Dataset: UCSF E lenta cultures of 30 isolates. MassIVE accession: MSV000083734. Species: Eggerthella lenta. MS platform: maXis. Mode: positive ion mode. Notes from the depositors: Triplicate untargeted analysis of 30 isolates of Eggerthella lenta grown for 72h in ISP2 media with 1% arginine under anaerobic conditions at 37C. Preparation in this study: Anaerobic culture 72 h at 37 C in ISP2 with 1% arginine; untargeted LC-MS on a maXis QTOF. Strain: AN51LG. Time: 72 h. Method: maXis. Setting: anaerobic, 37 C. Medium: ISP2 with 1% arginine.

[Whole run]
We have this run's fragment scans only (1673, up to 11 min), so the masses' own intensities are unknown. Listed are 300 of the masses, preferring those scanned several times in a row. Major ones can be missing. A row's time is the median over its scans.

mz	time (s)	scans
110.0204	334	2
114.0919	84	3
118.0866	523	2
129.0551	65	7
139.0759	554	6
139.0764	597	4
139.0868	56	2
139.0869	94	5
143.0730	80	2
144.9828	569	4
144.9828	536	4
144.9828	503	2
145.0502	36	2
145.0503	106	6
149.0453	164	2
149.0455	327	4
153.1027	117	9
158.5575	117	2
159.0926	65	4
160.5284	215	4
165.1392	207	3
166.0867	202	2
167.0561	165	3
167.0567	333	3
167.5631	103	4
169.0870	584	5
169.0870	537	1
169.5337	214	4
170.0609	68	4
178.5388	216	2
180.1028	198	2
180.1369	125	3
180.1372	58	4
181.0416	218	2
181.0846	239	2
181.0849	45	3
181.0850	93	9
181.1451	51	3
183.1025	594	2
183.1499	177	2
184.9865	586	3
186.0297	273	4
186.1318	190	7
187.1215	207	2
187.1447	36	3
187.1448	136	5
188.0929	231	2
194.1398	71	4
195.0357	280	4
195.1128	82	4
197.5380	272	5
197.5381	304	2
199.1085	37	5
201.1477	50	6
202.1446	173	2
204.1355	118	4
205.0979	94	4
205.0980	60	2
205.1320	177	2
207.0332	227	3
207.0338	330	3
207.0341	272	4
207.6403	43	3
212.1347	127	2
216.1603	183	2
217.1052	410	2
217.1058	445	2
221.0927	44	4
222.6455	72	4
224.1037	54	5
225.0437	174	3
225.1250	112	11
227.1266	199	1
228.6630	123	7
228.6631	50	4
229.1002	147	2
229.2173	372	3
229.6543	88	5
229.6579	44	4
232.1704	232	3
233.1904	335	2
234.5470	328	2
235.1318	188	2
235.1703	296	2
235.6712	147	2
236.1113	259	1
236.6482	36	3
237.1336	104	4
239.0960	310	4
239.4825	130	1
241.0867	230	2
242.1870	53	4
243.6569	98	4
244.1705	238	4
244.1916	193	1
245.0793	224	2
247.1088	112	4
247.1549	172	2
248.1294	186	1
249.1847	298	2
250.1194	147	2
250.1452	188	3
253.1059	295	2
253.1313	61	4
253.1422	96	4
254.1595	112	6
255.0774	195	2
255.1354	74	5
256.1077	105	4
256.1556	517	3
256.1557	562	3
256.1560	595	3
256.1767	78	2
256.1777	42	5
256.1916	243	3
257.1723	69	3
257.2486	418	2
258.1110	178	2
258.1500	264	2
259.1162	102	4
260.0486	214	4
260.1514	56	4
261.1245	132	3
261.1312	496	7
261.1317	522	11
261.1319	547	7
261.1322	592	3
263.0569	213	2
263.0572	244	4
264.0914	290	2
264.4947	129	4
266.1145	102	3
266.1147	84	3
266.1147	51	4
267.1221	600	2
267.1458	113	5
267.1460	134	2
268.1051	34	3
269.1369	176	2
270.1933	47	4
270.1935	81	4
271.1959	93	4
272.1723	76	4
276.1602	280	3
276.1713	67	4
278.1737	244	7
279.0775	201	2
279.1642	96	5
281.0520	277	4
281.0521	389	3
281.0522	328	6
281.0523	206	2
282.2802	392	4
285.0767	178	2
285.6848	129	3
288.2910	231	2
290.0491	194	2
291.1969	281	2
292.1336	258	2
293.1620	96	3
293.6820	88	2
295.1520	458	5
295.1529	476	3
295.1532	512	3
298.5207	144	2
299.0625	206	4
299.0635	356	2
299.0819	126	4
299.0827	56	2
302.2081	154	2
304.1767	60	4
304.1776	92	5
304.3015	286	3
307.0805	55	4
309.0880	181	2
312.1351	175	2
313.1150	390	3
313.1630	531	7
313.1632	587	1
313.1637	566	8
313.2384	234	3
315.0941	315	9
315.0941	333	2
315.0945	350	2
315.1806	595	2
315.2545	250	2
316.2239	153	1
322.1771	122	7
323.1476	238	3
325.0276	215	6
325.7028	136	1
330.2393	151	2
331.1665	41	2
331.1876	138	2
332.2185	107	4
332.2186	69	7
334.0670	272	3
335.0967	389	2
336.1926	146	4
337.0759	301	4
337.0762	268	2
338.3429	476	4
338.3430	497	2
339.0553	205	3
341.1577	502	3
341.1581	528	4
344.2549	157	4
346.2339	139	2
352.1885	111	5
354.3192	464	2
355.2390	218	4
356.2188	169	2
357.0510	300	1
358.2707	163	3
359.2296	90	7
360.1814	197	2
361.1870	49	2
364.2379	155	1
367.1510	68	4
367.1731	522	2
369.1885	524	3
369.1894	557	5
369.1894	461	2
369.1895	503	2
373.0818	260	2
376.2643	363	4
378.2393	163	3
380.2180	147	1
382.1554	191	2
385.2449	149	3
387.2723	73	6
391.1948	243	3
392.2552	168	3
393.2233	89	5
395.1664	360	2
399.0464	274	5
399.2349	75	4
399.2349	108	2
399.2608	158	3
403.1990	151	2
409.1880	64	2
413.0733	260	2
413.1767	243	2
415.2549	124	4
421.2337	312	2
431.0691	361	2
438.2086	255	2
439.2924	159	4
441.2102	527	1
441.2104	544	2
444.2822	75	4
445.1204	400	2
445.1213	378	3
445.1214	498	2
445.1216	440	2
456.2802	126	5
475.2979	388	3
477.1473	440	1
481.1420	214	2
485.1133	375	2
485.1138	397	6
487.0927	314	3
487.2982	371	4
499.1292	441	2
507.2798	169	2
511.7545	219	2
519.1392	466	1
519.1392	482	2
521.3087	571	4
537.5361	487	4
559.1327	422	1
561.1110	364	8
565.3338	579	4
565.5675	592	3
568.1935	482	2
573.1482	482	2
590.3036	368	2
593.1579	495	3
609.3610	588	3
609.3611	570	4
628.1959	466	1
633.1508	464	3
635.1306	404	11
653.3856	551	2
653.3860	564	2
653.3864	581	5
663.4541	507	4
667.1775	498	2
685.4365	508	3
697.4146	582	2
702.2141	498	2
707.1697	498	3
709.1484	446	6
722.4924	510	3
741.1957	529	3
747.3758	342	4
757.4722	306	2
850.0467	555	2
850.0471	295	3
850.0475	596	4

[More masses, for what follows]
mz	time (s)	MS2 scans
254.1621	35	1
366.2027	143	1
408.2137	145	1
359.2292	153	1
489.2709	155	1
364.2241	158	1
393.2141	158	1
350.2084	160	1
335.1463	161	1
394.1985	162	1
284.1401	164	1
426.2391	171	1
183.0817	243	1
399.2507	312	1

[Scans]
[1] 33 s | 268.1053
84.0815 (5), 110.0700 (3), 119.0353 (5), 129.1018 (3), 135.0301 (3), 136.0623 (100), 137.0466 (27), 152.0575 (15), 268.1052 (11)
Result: [M+H]+ of C10H13N5O4, probably Adenosine, Nc1ncnc2c1ncn2C1OC(CO)C(O)C1O. Estimated probability 0.78. Likely class: Purine nucleosides.
Structure candidates for C10H13N5O4 [M+H]+, most likely first: Adenosine, Nc1ncnc2c1ncn2C1OC(CO)C(O)C1O (78%); something else (22%)
Peak formulas, by exact mass: 84.0815 = C5H10N+; 136.0623 = C5H6N5+ protonated adenine; 137.0466 = C5H5N4O+; 152.0575 = C5H6N5O+; 268.1052 = C10H14N5O4+ (precursor)

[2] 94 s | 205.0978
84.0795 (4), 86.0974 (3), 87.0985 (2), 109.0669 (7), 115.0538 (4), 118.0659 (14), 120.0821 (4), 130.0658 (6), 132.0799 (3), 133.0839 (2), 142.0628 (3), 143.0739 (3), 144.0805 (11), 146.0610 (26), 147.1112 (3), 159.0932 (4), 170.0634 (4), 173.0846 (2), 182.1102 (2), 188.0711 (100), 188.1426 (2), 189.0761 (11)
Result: C11H12N2O2, [M+H]+: Tryptophan or an isomer (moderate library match). NC(Cc1c[nH]c2ccccc12)C(=O)O The isomer O=C(O)CNCc1c[nH]c2ccccc12 fits about as well. Belongs to Organoheterocyclic compounds > Indoles and derivatives.
Peak formulas, by exact mass: 115.0538 = C9H7+ (C2H6N2O2 lost); 118.0659 = C8H8N+ (C3H5NO2 lost); 130.0658 = C9H8N+ (C2H5NO2 lost); 144.0805 = C10H10N+ (CH3NO2 lost); 146.0610 = C9H8NO+ (C2H5NO lost); 159.0932 = C10H11N2+ (CH2O2 lost); 188.0711 = C11H10NO2+ (NH3 lost)

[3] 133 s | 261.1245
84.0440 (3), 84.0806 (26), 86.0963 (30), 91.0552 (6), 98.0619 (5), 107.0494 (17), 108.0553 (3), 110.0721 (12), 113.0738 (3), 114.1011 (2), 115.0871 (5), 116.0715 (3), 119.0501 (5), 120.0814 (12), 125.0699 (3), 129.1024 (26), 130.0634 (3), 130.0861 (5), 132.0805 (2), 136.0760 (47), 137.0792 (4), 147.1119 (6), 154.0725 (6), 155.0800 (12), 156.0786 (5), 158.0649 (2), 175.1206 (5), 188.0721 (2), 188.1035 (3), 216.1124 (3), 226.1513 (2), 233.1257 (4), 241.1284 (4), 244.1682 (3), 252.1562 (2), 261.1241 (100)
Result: Tentatively cyclo(tyrosyl-prolyl), O=C1NC(Cc2ccc(O)cc2)C(=O)N2CCCC12 or a related isomer (C14H16N2O3, [M+H]+). Estimated probability 0.66. Likely class: Carboxylic acids and derivatives.
Peak formulas, by exact mass: 84.0440 = C4H6NO+; 84.0806 = C5H10N+; 86.0963 = C5H12N+; 91.0552 = C7H7+; 107.0494 = C7H7O+; 115.0871 = C5H11N2O+; 116.0715 = C5H10NO2+; 119.0501 = C8H7O+; 120.0814 = C8H10N+; 129.1024 = C6H13N2O+; 130.0861 = C6H12NO2+; 132.0805 = C9H10N+; 136.0760 = C8H10NO+; 188.0721 = C11H10NO2+ (C3H7NO lost); 261.1241 = C14H17N2O3+ (precursor)

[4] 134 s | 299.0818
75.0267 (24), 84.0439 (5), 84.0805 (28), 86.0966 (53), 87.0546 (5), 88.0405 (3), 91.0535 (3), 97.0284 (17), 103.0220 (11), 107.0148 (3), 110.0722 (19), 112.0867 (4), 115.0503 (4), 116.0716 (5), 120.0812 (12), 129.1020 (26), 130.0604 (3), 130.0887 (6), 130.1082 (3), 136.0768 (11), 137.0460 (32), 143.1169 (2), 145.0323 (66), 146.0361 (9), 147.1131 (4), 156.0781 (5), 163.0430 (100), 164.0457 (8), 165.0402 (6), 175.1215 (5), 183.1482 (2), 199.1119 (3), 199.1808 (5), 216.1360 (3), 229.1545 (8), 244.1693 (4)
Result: [M+H]+ of C11H14N4O4S, probably 5'-Methylthioinosine, CSCC1OC(n2cnc3c(=O)[nH]cnc32)C(O)C1O. Estimated probability 0.75.
Structure candidates for C11H14N4O4S [M+H]+, most likely first: 5'-Methylthioinosine, CSCC1OC(n2cnc3c(=O)[nH]cnc32)C(O)C1O (75%); something else (25%)
Peak formulas, by exact mass: 75.0267 = C3H7S+; 84.0439 = C4H6NO+; 84.0805 = C5H10N+; 86.0966 = C5H12N+; 87.0546 = C3H7N2O+; 97.0284 = C5H5O2+; 103.0220 = C4H7OS+; 110.0722 = C5H8N3+; 112.0867 = C5H10N3+; 116.0716 = C5H10NO2+; 120.0812 = C8H10N+; 136.0768 = C8H10NO+; 137.0460 = C5H5N4O+ from *n1cnc2c(=O)[nH]cnc21; 145.0323 = C6H9O2S+; 156.0781 = C6H10N3O2+; 163.0430 = C6H11O3S+ from *C1OC(CSC)C(O)C1O

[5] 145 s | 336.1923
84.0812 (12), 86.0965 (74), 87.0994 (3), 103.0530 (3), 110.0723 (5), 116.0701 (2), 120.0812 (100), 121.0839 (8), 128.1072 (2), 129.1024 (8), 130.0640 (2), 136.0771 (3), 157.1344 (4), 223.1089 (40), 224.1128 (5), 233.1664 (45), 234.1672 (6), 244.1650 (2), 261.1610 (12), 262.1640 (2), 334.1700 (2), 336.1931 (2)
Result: Tentatively Leu-Phe-Gly, CC(C)CC(N)C(=O)NC(Cc1ccccc1)C(=O)NCC(=O)O or a related isomer (C17H25N3O4, [M+H]+). Estimated probability 0.52. Likely class: Polypeptides.
Structure candidates for C17H25N3O4 [M+H]+, most likely first: Leu-Phe-Gly, CC(C)CC(N)C(=O)NC(Cc1ccccc1)C(=O)NCC(=O)O (38%); Ile-Phe-Gly, CCC(C)C(N)C(=O)NC(Cc1ccccc1)C(=O)NCC(=O)O (7%); something else (55%)
Peak formulas, by exact mass: 84.0812 = C5H10N+; 86.0965 = C5H12N+; 110.0723 = C5H8N3+; 120.0812 = C8H10N+; 129.1024 = C6H13N2O+; 223.1089 = C11H15N2O3+; 233.1664 = C14H21N2O+; 261.1610 = C15H21N2O2+ (C2H5NO2 lost); 336.1931 = C17H26N3O4+ (precursor)

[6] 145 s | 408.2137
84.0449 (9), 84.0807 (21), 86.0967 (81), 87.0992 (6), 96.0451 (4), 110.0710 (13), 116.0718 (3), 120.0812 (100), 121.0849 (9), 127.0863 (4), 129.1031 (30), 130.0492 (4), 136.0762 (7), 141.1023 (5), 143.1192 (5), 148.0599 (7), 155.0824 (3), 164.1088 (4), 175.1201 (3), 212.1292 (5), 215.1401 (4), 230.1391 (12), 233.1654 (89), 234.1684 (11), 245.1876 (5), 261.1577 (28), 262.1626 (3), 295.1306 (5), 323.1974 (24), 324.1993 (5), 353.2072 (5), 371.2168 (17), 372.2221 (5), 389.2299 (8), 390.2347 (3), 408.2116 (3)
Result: Tentatively Leu-Phe-Glu, CC(C)CC(N)C(=O)NC(Cc1ccccc1)C(=O)NC(CCC(=O)O)C(=O)O or a related isomer (C20H29N3O6, [M+H]+). Estimated probability 0.52. Likely class: Polypeptides.
Peak formulas, by exact mass: 84.0449 = C4H6NO+; 84.0807 = C5H10N+; 86.0967 = C5H12N+; 110.0710 = C5H8N3+; 120.0812 = C8H10N+; 127.0863 = C6H11N2O+; 129.1031 = C6H13N2O+; 136.0762 = C8H10NO+; 141.1023 = C7H13N2O+; 143.1192 = C7H15N2O+; 212.1292 = C11H18NO3+; 230.1391 = C11H20NO4+; 233.1654 = C14H21N2O+; 245.1876 = C12H25N2O3+; 295.1306 = C14H19N2O5+; 323.1974 = C17H27N2O4+ (C3H3NO2 lost); 353.2072 = C18H29N2O5+ (C2HNO lost); 408.2116 = C20H30N3O6+ (precursor)

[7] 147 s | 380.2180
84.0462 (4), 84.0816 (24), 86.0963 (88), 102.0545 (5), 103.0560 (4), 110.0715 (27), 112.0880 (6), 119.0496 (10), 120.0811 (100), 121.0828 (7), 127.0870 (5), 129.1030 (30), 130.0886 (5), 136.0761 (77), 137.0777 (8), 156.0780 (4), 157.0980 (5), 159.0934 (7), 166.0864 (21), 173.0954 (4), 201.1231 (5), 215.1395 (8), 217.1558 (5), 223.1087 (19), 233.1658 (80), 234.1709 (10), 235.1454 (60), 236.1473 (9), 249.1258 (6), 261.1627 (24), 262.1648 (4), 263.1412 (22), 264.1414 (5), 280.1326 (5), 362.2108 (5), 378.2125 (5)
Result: Tentatively Leu-Phe-Thr, CC(C)CC(N)C(=O)NC(Cc1ccccc1)C(=O)NC(C(=O)O)C(C)O or a related isomer (C19H29N3O5, [M+H]+). Estimated probability 0.52.
Structure candidates for C19H29N3O5 [M+H]+, most likely first: Leu-Phe-Thr, CC(C)CC(N)C(=O)NC(Cc1ccccc1)C(=O)NC(C(=O)O)C(C)O (10%); something else (90%)
Peak formulas, by exact mass: 84.0816 = C5H10N+; 86.0963 = C5H12N+; 102.0545 = C4H8NO2+; 110.0715 = C5H8N3+; 112.0880 = C5H10N3+; 119.0496 = C8H7O+; 120.0811 = C8H10N+; 127.0870 = C6H11N2O+; 129.1030 = C6H13N2O+; 136.0761 = C8H10NO+; 156.0780 = C6H10N3O2+; 157.0980 = C7H13N2O2+; 166.0864 = C9H12NO2+; 201.1231 = C9H17N2O3+; 215.1395 = C10H19N2O3+; 217.1558 = C10H21N2O3+; 223.1087 = C11H15N2O3+; 233.1658 = C14H21N2O+; 235.1454 = C13H19N2O2+; 249.1258 = C13H17N2O3+; 263.1412 = C14H19N2O3+; 280.1326 = C18H18NO2+; 362.2108 = C19H28N3O4+ (H2O lost)

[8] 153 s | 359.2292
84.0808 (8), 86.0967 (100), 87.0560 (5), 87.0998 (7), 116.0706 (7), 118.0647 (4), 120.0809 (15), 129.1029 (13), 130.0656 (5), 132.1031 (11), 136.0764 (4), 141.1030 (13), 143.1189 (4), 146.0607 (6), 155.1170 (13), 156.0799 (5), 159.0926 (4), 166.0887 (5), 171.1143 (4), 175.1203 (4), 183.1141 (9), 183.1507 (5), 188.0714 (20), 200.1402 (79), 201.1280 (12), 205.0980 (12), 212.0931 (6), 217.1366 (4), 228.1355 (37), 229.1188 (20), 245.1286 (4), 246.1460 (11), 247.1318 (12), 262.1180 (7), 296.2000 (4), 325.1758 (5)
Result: Tentatively Leu-Asn-Ile, CCC(C)C(NC(=O)C(CC(N)=O)NC(=O)C(N)CC(C)C)C(=O)O or a related isomer (C16H30N4O5, [M+H]+). Estimated probability 0.51.
Peak formulas, by exact mass: 84.0808 = C5H10N+; 86.0967 = C5H12N+; 87.0560 = C3H7N2O+; 116.0706 = C5H10NO2+; 120.0809 = C8H10N+; 129.1029 = C6H13N2O+; 130.0656 = C9H8N+; 132.1031 = C6H14NO2+; 141.1030 = C7H13N2O+; 143.1189 = C7H15N2O+; 146.0607 = C9H8NO+; 171.1143 = C8H15N2O2+; 183.1141 = C9H15N2O2+; 183.1507 = C10H19N2O+; 188.0714 = C11H10NO2+; 200.1402 = C9H18N3O2+; 201.1280 = C14H17O+; 212.0931 = C10H14NO4+; 228.1355 = C10H18N3O3+; 229.1188 = C10H17N2O4+; 246.1460 = C10H20N3O4+; 247.1318 = C13H17N3O2+•

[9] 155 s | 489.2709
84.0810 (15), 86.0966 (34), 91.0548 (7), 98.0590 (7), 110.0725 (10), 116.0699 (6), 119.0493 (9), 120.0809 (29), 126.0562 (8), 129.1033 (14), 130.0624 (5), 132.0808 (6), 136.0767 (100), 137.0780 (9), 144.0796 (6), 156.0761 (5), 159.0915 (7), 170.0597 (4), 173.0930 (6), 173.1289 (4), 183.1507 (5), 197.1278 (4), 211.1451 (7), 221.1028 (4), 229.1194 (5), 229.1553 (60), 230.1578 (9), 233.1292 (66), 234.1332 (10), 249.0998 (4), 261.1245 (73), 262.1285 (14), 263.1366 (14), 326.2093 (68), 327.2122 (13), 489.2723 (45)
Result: Tentatively CC(C)CC(N)C(=O)N1CCCC1C(=O)NC(Cc1ccc(O)cc1)C(=O)N1CCCC1C(=O)O or a related isomer (C25H36N4O6, [M+H]+). Estimated probability 0.51. Likely class: Polypeptides.
Peak formulas, by exact mass: 84.0810 = C5H10N+; 86.0966 = C5H12N+; 91.0548 = C7H7+; 110.0725 = C5H8N3+; 119.0493 = C8H7O+; 120.0809 = C8H10N+; 126.0562 = C6H8NO2+; 129.1033 = C6H13N2O+; 130.0624 = C4H8N3O2+; 132.0808 = C9H10N+; 136.0767 = C8H10NO+; 159.0915 = C10H11N2+; 173.0930 = C7H13N2O3+; 173.1289 = C8H17N2O2+; 183.1507 = C10H19N2O+; 211.1451 = C11H19N2O2+; 229.1194 = C10H17N2O4+; 229.1553 = C11H21N2O3+; 233.1292 = C13H17N2O2+; 249.0998 = C11H13N4O3+; 261.1245 = C14H17N2O3+; 263.1366 = C9H19N4O5+; 326.2093 = C16H28N3O4+; 489.2723 = C25H37N4O6+ (precursor)

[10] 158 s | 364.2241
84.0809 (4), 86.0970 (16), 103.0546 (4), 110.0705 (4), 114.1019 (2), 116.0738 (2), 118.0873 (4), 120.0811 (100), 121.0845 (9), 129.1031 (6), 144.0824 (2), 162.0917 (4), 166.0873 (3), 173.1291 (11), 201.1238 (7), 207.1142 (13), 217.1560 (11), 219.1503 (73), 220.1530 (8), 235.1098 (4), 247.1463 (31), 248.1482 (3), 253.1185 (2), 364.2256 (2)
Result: Tentatively Val-Phe-Val, CC(C)C(N)C(=O)NC(Cc1ccccc1)C(=O)NC(C(=O)O)C(C)C or a related isomer (C19H29N3O4, [M+H]+). Estimated probability 0.52. Likely class: Polypeptides.
Peak formulas, by exact mass: 86.0970 = C5H12N+; 120.0811 = C8H10N+; 129.1031 = C6H13N2O+; 162.0917 = C10H12NO+; 173.1291 = C8H17N2O2+; 201.1238 = C9H17N2O3+; 207.1142 = C11H15N2O2+; 217.1560 = C10H21N2O3+; 219.1503 = C13H19N2O+; 247.1463 = C14H19N2O2+; 364.2256 = C19H30N3O4+ (precursor)

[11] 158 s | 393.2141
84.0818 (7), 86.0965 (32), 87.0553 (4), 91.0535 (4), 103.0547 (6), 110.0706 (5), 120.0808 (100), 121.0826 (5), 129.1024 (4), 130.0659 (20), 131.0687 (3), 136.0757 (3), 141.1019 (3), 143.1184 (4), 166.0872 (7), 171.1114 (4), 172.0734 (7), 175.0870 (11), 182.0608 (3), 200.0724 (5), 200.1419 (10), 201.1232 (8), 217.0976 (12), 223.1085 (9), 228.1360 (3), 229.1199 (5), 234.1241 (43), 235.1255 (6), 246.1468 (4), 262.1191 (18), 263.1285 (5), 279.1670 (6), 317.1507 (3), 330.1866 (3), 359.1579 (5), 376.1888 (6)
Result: Tentatively Asn-Phe-Leu, CC(C)CC(NC(=O)C(Cc1ccccc1)NC(=O)C(N)CC(N)=O)C(=O)O or a related isomer (C19H28N4O5, [M+H]+). Estimated probability 0.52. Likely class: Polypeptides.
Structure candidates for C19H28N4O5 [M+H]+, most likely first: Asn-Phe-Leu, CC(C)CC(NC(=O)C(Cc1ccccc1)NC(=O)C(N)CC(N)=O)C(=O)O (32%); Asn-Phe-Ile, CCC(C)C(NC(=O)C(Cc1ccccc1)NC(=O)C(N)CC(N)=O)C(=O)O (9%); something else (59%)
Peak formulas, by exact mass: 84.0818 = C5H10N+; 86.0965 = C5H12N+; 103.0547 = C8H7+; 120.0808 = C8H10N+; 129.1024 = C6H13N2O+; 130.0659 = C9H8N+; 166.0872 = C9H12NO2+; 175.0870 = C10H11N2O+; 200.0724 = C12H10NO2+; 201.1232 = C9H17N2O3+; 217.0976 = C12H13N2O2+; 223.1085 = C11H15N2O3+; 229.1199 = C10H17N2O4+; 234.1241 = C12H16N3O2+; 246.1468 = C10H20N3O4+; 262.1191 = C13H16N3O3+; 279.1670 = C10H23N4O5+; 376.1888 = C19H26N3O5+ (NH3 lost)

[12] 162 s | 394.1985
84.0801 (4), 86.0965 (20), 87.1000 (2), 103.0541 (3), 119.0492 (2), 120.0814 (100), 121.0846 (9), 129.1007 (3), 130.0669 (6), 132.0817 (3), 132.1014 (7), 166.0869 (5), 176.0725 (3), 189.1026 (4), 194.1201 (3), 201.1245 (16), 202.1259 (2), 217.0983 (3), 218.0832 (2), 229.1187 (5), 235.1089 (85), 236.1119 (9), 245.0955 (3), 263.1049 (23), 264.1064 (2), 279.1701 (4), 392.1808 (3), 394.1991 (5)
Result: Tentatively Leu-Phe-Asp, CC(C)CC(N)C(=O)NC(Cc1ccccc1)C(=O)NC(CC(=O)O)C(=O)O or a related isomer (C19H27N3O6, [M+H]+). Estimated probability 0.51.
Peak formulas, by exact mass: 86.0965 = C5H12N+; 120.0814 = C8H10N+; 132.1014 = C6H14NO2+; 166.0869 = C9H12NO2+; 189.1026 = C11H13N2O+; 201.1245 = C9H17N2O3+; 229.1187 = C10H17N2O4+; 235.1089 = C12H15N2O3+; 263.1049 = C13H15N2O4+; 279.1701 = C15H23N2O3+; 394.1991 = C19H28N3O6+ (precursor)

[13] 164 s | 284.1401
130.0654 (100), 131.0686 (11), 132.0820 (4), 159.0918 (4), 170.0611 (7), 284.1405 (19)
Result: Putatively cyclo(L-Trp-L-Pro) (C16H17N3O2, [M+H]+): O=C1NC(Cc2c[nH]c3ccccc23)C(=O)N2CCCC12. Compound class: Carboxylic acids and derivatives.
Peak formulas, by exact mass: 130.0654 = C9H8N+ indolylmethyl (quinolinium); 132.0820 = C9H10N+ from *Cc1c[nH]c2ccccc12; 159.0918 = C10H11N2+ tryptophan immonium; 170.0611 = C11H8NO+; 284.1405 = C16H18N3O2+ (precursor)

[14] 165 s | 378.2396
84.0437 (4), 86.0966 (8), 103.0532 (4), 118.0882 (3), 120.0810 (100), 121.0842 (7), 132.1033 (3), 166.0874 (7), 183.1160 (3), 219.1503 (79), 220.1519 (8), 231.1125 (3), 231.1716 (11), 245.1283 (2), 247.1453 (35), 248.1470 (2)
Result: Tentatively Phe-Leu-Val, CC(C)CC(NC(=O)C(N)Cc1ccccc1)C(=O)NC(C(=O)O)C(C)C or a related isomer (C20H31N3O4, [M+H]+). Estimated probability 0.52.
Peak formulas, by exact mass: 86.0966 = C5H12N+; 120.0810 = C8H10N+; 166.0874 = C9H12NO2+; 219.1503 = C13H19N2O+; 231.1716 = C11H23N2O3+; 247.1453 = C14H19N2O2+

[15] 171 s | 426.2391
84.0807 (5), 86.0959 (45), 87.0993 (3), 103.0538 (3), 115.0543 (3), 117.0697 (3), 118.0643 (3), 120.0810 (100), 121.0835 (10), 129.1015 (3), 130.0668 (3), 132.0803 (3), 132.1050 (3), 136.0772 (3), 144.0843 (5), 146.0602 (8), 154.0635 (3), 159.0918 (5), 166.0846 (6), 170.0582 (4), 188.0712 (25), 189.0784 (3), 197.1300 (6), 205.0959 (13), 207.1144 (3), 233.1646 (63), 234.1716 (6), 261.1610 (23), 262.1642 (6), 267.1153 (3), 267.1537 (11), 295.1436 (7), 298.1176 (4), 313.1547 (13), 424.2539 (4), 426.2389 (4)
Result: Tentatively Leu-Phe-Phe, CC(C)CC(N)C(=O)NC(Cc1ccccc1)C(=O)NC(Cc1ccccc1)C(=O)O or a related isomer (C24H31N3O4, [M+H]+). Estimated probability 0.52. Likely class: Polypeptides.
Structure candidates for C24H31N3O4 [M+H]+, most likely first: Leu-Phe-Phe, CC(C)CC(N)C(=O)NC(Cc1ccccc1)C(=O)NC(Cc1ccccc1)C(=O)O (16%); Phe-Leu-Phe, CC(C)CC(NC(=O)C(N)Cc1ccccc1)C(=O)NC(Cc1ccccc1)C(=O)O (6%); Ile-Phe-Phe, CCC(C)C(N)C(=O)NC(Cc1ccccc1)C(=O)NC(Cc1ccccc1)C(=O)O (3%); something else (75%)
Peak formulas, by exact mass: 84.0807 = C5H10N+; 86.0959 = C5H12N+; 120.0810 = C8H10N+; 146.0602 = C9H8NO+; 159.0918 = C10H11N2+; 188.0712 = C11H10NO2+; 197.1300 = C10H17N2O2+; 233.1646 = C14H21N2O+; 234.1716 = C11H24NO4+; 261.1610 = C15H21N2O2+; 295.1436 = C18H19N2O2+; 313.1547 = C18H21N2O3+; 426.2389 = C24H32N3O4+ (precursor)

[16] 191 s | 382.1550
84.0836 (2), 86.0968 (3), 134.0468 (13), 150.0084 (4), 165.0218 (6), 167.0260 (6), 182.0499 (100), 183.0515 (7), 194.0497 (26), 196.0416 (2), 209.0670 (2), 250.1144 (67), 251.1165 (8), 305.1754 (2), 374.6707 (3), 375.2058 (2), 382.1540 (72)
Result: [M+H]+ of C16H23N5O4S, probably CSc1nc(NCC=C(C)C)c2ncn(C3OC(CO)C(O)C3O)c2n1. Estimated probability 0.75. Likely class: Purine nucleosides.
Structure candidates for C16H23N5O4S [M+H]+, most likely first: CSc1nc(NCC=C(C)C)c2ncn(C3OC(CO)C(O)C3O)c2n1 (75%); something else (25%)
Peak formulas, by exact mass: 134.0468 = C5H4N5+; 165.0218 = C5H9O4S+; 382.1540 = C16H24N5O4S+ (precursor)

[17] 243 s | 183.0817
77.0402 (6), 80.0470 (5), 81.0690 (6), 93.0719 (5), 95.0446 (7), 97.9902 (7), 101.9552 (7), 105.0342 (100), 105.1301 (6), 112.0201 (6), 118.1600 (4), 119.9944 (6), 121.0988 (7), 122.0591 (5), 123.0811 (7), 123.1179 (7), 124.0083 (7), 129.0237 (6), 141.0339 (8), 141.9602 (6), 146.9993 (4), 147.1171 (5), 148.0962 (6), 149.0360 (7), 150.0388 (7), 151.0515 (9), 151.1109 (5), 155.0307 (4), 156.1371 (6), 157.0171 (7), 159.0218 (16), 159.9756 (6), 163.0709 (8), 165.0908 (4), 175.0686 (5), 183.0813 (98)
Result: [M+H]+ of C13H10O; best candidate, uncertain: Benzophenone, O=C(c1ccccc1)c1ccccc1. Estimated probability 0.57.
Structure candidates for C13H10O [M+H]+, most likely first: Benzophenone, O=C(c1ccccc1)c1ccccc1 (57%); something else (43%)
Peak formulas, by exact mass: 105.0342 = C7H5O+ (C6H6 lost); 183.0813 = C13H11O+ (precursor)

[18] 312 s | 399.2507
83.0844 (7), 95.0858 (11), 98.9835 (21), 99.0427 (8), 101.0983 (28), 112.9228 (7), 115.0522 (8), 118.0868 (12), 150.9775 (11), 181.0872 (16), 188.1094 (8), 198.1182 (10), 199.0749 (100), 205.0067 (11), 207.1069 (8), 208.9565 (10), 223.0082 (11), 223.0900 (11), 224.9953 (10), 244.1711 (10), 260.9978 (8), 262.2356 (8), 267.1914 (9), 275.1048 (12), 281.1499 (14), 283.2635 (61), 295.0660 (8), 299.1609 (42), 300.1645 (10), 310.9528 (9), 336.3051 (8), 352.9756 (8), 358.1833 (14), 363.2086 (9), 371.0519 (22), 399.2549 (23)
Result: [M+H]+ of C18H39O7P; best candidate, uncertain: Tri(butoxyethyl)phosphate, CCCCOCCOP(=O)(OCCOCCCC)OCCOCCCC.

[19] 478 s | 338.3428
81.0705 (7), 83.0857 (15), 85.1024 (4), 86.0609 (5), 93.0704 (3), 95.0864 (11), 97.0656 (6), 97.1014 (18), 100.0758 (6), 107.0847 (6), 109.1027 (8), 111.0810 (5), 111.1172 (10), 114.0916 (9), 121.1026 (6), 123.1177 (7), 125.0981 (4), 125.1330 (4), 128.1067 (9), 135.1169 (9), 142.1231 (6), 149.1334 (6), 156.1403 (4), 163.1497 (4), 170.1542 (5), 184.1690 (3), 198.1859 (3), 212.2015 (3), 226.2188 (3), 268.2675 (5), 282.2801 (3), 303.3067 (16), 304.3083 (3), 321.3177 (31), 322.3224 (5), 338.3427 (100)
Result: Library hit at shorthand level: FA 22:1 amide | C22H43NO | [M+H]+. Compound class: fatty acid amide.
Peak formulas, by exact mass: 81.0705 = C6H9+; 83.0857 = C6H11+; 85.1024 = C6H13+; 86.0609 = C4H8NO+; 93.0704 = C7H9+; 95.0864 = C7H11+; 97.0656 = C6H9O+; 97.1014 = C7H13+; 100.0758 = C5H10NO+; 109.1027 = C8H13+; 111.0810 = C7H11O+; 111.1172 = C8H15+; 114.0916 = C6H12NO+; 121.1026 = C9H13+; 123.1177 = C9H15+; 125.1330 = C9H17+; 128.1067 = C7H14NO+; 135.1169 = C10H15+; 142.1231 = C8H16NO+; 149.1334 = C11H17+; 163.1497 = C12H19+; 170.1542 = C10H20NO+; 198.1859 = C12H24NO+; 212.2015 = C13H26NO+; 226.2188 = C14H28NO+; 282.2801 = C18H36NO+ (C4H8 lost); 303.3067 = C22H39+ (H2O + NH3 lost); 321.3177 = C22H41O+ (NH3 lost); 338.3427 = C22H44NO+ (precursor)

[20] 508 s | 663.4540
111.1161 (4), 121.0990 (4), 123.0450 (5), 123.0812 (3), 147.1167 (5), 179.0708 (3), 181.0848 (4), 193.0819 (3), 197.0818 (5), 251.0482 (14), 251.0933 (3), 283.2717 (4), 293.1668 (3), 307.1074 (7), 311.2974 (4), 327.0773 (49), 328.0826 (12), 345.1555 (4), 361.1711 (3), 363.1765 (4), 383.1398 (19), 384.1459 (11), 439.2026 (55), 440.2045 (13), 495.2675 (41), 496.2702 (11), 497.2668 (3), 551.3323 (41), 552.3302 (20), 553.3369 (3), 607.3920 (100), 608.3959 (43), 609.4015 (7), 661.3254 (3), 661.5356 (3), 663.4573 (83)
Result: Formula C42H63O4P, ion [M+H]+. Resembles Tris(2,4-di-tert-butylphenyl)phosphate (CC(C)(C)c1ccc(OP(=O)(Oc2ccc(C(C)(C)C)cc2C(C)(C)C)Oc2ccc(C(C)(C)C)cc2C(C)(C)C)c(C(C)(C)C)c1) but not peak for peak; possibly an isomer. Compound class: Organic phosphoric acids and derivatives.
Peak formulas, by exact mass: 327.0773 = C18H16O4P+; 383.1398 = C22H24O4P+; 439.2026 = C26H32O4P+; 495.2675 = C30H40O4P+; 551.3323 = C34H48O4P+; 607.3920 = C38H56O4P+ (C4H8 lost); 663.4573 = C42H64O4P+ (precursor)

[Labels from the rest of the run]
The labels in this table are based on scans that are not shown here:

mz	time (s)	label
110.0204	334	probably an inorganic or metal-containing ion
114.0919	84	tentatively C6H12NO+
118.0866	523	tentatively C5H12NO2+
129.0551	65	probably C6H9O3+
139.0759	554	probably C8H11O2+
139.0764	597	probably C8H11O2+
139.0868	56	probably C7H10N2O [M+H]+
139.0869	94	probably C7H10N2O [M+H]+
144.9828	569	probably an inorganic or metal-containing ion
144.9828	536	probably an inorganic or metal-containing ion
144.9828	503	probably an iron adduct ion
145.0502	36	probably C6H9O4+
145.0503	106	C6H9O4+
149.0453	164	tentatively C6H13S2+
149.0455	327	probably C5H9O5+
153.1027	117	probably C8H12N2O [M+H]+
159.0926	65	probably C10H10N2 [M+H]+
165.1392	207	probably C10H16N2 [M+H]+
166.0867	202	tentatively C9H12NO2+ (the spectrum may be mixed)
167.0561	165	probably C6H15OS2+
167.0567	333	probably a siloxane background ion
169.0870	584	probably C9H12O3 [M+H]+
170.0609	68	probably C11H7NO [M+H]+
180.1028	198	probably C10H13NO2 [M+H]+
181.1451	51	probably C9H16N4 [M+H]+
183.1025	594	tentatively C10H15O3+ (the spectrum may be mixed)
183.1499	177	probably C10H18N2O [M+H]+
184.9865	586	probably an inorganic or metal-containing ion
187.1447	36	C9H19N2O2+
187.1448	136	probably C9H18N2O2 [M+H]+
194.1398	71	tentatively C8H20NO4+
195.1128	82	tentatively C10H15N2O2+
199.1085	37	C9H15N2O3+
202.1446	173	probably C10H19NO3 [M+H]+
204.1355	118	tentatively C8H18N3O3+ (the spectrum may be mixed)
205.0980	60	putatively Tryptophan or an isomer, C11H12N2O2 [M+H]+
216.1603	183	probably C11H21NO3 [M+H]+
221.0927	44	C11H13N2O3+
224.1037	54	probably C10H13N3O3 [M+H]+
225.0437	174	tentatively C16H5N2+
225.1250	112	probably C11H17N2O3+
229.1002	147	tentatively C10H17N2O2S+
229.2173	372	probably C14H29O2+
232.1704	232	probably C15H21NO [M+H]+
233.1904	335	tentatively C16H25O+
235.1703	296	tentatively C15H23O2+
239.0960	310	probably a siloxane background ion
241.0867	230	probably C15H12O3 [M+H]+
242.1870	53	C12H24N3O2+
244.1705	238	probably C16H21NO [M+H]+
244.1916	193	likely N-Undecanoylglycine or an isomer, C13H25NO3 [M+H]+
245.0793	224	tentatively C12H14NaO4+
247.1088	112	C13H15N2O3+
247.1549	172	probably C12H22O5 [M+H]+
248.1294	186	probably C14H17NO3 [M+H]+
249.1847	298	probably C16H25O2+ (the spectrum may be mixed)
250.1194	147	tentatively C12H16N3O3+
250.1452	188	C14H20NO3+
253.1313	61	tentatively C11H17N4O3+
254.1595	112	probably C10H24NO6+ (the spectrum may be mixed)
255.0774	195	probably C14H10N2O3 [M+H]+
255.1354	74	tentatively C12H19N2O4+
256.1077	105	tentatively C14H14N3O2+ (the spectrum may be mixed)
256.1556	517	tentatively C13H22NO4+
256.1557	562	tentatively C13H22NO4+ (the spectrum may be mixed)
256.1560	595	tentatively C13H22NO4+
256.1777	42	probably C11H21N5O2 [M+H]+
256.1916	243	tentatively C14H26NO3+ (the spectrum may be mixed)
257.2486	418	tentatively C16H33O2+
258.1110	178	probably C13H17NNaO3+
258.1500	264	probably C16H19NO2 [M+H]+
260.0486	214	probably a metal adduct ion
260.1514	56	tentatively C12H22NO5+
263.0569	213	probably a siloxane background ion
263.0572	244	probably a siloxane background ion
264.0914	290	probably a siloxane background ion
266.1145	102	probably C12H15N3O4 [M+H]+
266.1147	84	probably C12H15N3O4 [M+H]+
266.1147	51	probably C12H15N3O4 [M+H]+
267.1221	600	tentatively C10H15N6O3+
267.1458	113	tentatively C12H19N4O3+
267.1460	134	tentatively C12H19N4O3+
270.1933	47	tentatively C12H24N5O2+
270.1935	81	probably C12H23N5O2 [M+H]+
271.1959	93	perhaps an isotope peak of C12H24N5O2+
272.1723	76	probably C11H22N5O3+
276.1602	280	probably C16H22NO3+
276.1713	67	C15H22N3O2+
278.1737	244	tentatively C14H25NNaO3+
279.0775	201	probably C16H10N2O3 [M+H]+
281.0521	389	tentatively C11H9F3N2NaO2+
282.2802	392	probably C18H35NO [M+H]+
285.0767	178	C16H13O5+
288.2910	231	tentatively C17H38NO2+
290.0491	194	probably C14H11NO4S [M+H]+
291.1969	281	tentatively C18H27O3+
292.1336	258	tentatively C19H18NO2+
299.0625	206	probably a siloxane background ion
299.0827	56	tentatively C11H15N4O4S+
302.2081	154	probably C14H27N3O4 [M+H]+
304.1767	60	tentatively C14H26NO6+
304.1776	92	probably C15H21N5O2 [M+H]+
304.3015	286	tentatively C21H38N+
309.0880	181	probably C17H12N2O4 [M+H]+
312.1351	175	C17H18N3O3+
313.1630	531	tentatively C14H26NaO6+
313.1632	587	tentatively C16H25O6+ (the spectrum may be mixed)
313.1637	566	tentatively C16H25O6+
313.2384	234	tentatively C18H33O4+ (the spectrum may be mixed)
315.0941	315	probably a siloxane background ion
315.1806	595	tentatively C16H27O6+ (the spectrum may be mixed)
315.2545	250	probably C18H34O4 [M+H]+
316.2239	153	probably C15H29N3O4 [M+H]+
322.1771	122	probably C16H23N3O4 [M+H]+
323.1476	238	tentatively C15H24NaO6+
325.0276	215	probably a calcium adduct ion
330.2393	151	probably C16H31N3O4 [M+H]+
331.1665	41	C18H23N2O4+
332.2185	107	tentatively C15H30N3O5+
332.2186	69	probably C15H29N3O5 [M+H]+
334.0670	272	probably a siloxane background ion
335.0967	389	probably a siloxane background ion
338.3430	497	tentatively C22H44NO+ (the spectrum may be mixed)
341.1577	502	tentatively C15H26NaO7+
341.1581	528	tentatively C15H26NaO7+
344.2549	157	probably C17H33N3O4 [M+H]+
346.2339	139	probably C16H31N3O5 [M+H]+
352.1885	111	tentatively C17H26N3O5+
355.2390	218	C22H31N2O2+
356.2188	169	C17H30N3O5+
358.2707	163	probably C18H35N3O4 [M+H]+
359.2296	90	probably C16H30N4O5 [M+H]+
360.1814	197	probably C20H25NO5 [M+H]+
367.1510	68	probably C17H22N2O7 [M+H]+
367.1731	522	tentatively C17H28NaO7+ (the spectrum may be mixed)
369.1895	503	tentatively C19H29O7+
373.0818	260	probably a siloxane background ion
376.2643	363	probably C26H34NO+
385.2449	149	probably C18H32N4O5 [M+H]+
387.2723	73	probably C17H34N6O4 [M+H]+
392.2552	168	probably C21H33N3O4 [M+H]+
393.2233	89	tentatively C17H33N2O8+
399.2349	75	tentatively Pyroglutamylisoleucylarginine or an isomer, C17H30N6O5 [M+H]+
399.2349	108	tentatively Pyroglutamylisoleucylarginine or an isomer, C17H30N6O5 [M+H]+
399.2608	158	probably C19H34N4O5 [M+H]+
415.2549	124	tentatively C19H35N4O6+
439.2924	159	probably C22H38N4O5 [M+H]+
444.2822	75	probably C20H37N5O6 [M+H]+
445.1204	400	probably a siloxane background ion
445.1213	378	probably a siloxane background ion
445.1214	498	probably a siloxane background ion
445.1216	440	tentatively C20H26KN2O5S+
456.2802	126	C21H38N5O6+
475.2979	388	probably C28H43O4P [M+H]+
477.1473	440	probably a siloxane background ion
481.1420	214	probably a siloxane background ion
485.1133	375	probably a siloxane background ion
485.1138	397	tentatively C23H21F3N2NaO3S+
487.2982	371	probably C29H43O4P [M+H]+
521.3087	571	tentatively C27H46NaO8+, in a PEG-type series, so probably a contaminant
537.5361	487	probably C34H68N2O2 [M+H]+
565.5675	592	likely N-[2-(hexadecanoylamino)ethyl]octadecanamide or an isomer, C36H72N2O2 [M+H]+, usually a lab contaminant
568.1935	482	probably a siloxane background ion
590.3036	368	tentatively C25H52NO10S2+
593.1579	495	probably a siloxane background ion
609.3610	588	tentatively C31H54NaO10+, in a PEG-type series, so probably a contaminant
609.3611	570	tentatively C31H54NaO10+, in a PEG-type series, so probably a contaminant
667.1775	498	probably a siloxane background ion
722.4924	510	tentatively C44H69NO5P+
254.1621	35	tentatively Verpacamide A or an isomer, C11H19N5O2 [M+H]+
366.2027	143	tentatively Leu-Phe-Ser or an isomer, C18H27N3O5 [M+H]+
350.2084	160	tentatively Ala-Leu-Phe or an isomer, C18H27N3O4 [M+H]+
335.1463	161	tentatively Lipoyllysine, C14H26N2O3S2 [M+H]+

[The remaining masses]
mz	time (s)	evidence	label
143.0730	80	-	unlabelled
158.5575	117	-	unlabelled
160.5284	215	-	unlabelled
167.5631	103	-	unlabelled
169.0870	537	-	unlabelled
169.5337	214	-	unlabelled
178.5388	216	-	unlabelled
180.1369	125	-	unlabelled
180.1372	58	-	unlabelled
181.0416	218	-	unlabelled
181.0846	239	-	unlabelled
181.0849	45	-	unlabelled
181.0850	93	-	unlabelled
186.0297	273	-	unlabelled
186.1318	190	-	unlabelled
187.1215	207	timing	probably [M+Na]+ of the molecule that gives 165.1392 (C10H16N2)
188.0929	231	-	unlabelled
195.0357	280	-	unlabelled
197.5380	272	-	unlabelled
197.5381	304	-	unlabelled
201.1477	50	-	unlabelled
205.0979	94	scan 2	tentatively Tryptophan or an isomer, C11H12N2O2 [M+H]+
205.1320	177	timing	probably [M+Na]+ of the molecule that gives 183.1499 (C10H18N2O)
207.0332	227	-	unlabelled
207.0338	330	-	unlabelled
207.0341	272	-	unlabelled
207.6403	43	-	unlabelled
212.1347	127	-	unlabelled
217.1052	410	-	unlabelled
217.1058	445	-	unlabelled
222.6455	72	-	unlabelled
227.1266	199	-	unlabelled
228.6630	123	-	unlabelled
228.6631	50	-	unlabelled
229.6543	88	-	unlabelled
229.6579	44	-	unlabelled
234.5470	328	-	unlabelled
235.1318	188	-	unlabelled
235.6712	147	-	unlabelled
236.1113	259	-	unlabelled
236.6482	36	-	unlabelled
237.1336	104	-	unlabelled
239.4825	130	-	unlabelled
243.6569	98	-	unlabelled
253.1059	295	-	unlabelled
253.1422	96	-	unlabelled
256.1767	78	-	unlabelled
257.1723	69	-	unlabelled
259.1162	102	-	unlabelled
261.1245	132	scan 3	tentatively cyclo(tyrosyl-prolyl) or an isomer, C14H16N2O3 [M+H]+
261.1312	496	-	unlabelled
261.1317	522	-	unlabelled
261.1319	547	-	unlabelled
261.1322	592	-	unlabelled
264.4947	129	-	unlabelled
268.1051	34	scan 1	likely Adenosine, C10H13N5O4 [M+H]+
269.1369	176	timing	probably [M+Na]+ of the molecule that gives 247.1549 (C12H22O5)
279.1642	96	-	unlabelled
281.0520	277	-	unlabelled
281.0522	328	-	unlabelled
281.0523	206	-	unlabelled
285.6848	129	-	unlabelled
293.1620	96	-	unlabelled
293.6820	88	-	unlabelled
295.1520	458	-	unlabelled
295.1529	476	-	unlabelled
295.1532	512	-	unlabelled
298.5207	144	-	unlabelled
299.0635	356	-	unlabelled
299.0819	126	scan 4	likely 5'-Methylthioinosine, C11H14N4O4S [M+H]+
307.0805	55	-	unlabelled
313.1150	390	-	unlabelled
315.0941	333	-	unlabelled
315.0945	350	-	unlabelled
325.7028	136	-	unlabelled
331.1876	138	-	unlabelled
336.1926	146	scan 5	tentatively Leu-Phe-Gly or an isomer, C17H25N3O4 [M+H]+
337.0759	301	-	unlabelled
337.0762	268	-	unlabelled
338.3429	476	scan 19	putatively FA 22:1 amide, C22H43NO [M+H]+, usually a lab contaminant
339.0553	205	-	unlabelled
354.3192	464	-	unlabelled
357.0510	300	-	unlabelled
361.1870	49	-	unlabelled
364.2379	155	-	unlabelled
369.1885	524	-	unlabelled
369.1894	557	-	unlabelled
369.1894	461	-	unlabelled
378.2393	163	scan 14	tentatively Phe-Leu-Val or an isomer, C20H31N3O4 [M+H]+
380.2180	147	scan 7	tentatively Leu-Phe-Thr or an isomer, C19H29N3O5 [M+H]+
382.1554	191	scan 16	likely CSc1nc(NCC=C(C)C)c2ncn(C3OC(CO)C(O)C3O)c2n1, C16H23N5O4S [M+H]+
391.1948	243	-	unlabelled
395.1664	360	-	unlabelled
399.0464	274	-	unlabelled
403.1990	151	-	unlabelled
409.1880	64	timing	probably [2M+H]+ of the molecule that gives 205.0980 (putatively Tryptophan or an isomer)
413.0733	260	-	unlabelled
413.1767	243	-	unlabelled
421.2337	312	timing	probably [M+Na]+ of the molecule that gives 399.2507 (tentatively Tri(butoxyethyl)phosphate), usually a lab contaminant
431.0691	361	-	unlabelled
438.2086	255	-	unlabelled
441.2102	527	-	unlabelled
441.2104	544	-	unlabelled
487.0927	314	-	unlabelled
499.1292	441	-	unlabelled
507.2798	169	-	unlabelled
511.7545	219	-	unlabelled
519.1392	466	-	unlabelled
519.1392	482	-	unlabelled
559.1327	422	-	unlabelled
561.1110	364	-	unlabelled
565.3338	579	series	probably a PEG-type polymer or detergent, one of a series 44.026 Da apart in neutral mass
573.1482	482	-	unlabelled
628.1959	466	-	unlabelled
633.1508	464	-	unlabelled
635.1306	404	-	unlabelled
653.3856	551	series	probably a PEG-type polymer or detergent, one of a series 44.026 Da apart in neutral mass
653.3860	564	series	probably a PEG-type polymer or detergent, one of a series 44.026 Da apart in neutral mass
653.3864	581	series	probably a PEG-type polymer or detergent, one of a series 44.026 Da apart in neutral mass
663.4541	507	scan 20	tentatively Tris(2,4-di-tert-butylphenyl)phosphate or an isomer, C42H63O4P [M+H]+, usually a lab contaminant
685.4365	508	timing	probably [M+Na]+ of the molecule that gives 663.4541 (tentatively Tris(2,4-di-tert-butylphenyl)phosphate or an isomer), usually a lab contaminant
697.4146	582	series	probably a PEG-type polymer or detergent, one of a series 44.026 Da apart in neutral mass
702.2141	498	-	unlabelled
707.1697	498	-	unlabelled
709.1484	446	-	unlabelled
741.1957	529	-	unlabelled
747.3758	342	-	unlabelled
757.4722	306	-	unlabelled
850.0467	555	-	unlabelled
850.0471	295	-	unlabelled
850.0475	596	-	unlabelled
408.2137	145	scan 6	tentatively Leu-Phe-Glu or an isomer, C20H29N3O6 [M+H]+
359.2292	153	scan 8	tentatively Leu-Asn-Ile or an isomer, C16H30N4O5 [M+H]+
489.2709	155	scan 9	tentatively CC(C)CC(N)C(=O)N1CCCC1C(=O)NC(Cc1ccc(O)cc1)C(=O)N1CCCC1C(=O)O or an isomer, C25H36N4O6 [M+H]+
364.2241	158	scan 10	tentatively Val-Phe-Val or an isomer, C19H29N3O4 [M+H]+
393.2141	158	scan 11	tentatively Asn-Phe-Leu or an isomer, C19H28N4O5 [M+H]+
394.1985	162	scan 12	tentatively Leu-Phe-Asp or an isomer, C19H27N3O6 [M+H]+
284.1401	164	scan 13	putatively cyclo(L-Trp-L-Pro), C16H17N3O2 [M+H]+
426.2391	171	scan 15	tentatively Leu-Phe-Phe or an isomer, C24H31N3O4 [M+H]+
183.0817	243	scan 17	tentatively Benzophenone, C13H10O [M+H]+, usually a lab contaminant
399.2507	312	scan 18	tentatively Tri(butoxyethyl)phosphate, C18H39O7P [M+H]+, usually a lab contaminant

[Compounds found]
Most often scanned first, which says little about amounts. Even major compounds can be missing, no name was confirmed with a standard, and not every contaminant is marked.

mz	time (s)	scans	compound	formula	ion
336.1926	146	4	tentatively Leu-Phe-Gly or an isomer	C17H25N3O4	[M+H]+
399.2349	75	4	tentatively Pyroglutamylisoleucylarginine or an isomer	C17H30N6O5	[M+H]+
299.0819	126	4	likely 5'-Methylthioinosine	C11H14N4O4S	[M+H]+
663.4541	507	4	tentatively Tris(2,4-di-tert-butylphenyl)phosphate or an isomer, usually a lab contaminant	C42H63O4P	[M+H]+
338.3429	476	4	putatively FA 22:1 amide, usually a lab contaminant	C22H43NO	[M+H]+
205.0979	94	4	tentatively Tryptophan or an isomer	C11H12N2O2	[M+H]+
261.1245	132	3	tentatively cyclo(tyrosyl-prolyl) or an isomer	C14H16N2O3	[M+H]+
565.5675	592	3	likely N-[2-(hexadecanoylamino)ethyl]octadecanamide or an isomer, usually a lab contaminant	C36H72N2O2	[M+H]+
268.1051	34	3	likely Adenosine	C10H13N5O4	[M+H]+
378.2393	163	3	tentatively Phe-Leu-Val or an isomer	C20H31N3O4	[M+H]+
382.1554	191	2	likely CSc1nc(NCC=C(C)C)c2ncn(C3OC(CO)C(O)C3O)c2n1	C16H23N5O4S	[M+H]+
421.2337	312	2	tentatively Tri(butoxyethyl)phosphate, usually a lab contaminant	C18H39O7P	probably [M+Na]+
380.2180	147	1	tentatively Leu-Phe-Thr or an isomer	C19H29N3O5	[M+H]+
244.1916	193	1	likely N-Undecanoylglycine or an isomer	C13H25NO3	[M+H]+
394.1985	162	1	tentatively Leu-Phe-Asp or an isomer	C19H27N3O6	[M+H]+
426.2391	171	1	tentatively Leu-Phe-Phe or an isomer	C24H31N3O4	[M+H]+
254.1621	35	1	tentatively Verpacamide A or an isomer	C11H19N5O2	[M+H]+
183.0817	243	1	tentatively Benzophenone, usually a lab contaminant	C13H10O	[M+H]+
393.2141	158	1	tentatively Asn-Phe-Leu or an isomer	C19H28N4O5	[M+H]+
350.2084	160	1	tentatively Ala-Leu-Phe or an isomer	C18H27N3O4	[M+H]+
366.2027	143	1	tentatively Leu-Phe-Ser or an isomer	C18H27N3O5	[M+H]+
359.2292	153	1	tentatively Leu-Asn-Ile or an isomer	C16H30N4O5	[M+H]+
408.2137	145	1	tentatively Leu-Phe-Glu or an isomer	C20H29N3O6	[M+H]+
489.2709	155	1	tentatively CC(C)CC(N)C(=O)N1CCCC1C(=O)NC(Cc1ccc(O)cc1)C(=O)N1CCCC1C(=O)O or an isomer	C25H36N4O6	[M+H]+
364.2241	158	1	tentatively Val-Phe-Val or an isomer	C19H29N3O4	[M+H]+
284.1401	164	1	putatively cyclo(L-Trp-L-Pro)	C16H17N3O2	[M+H]+
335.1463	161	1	tentatively Lipoyllysine	C14H26N2O3S2	[M+H]+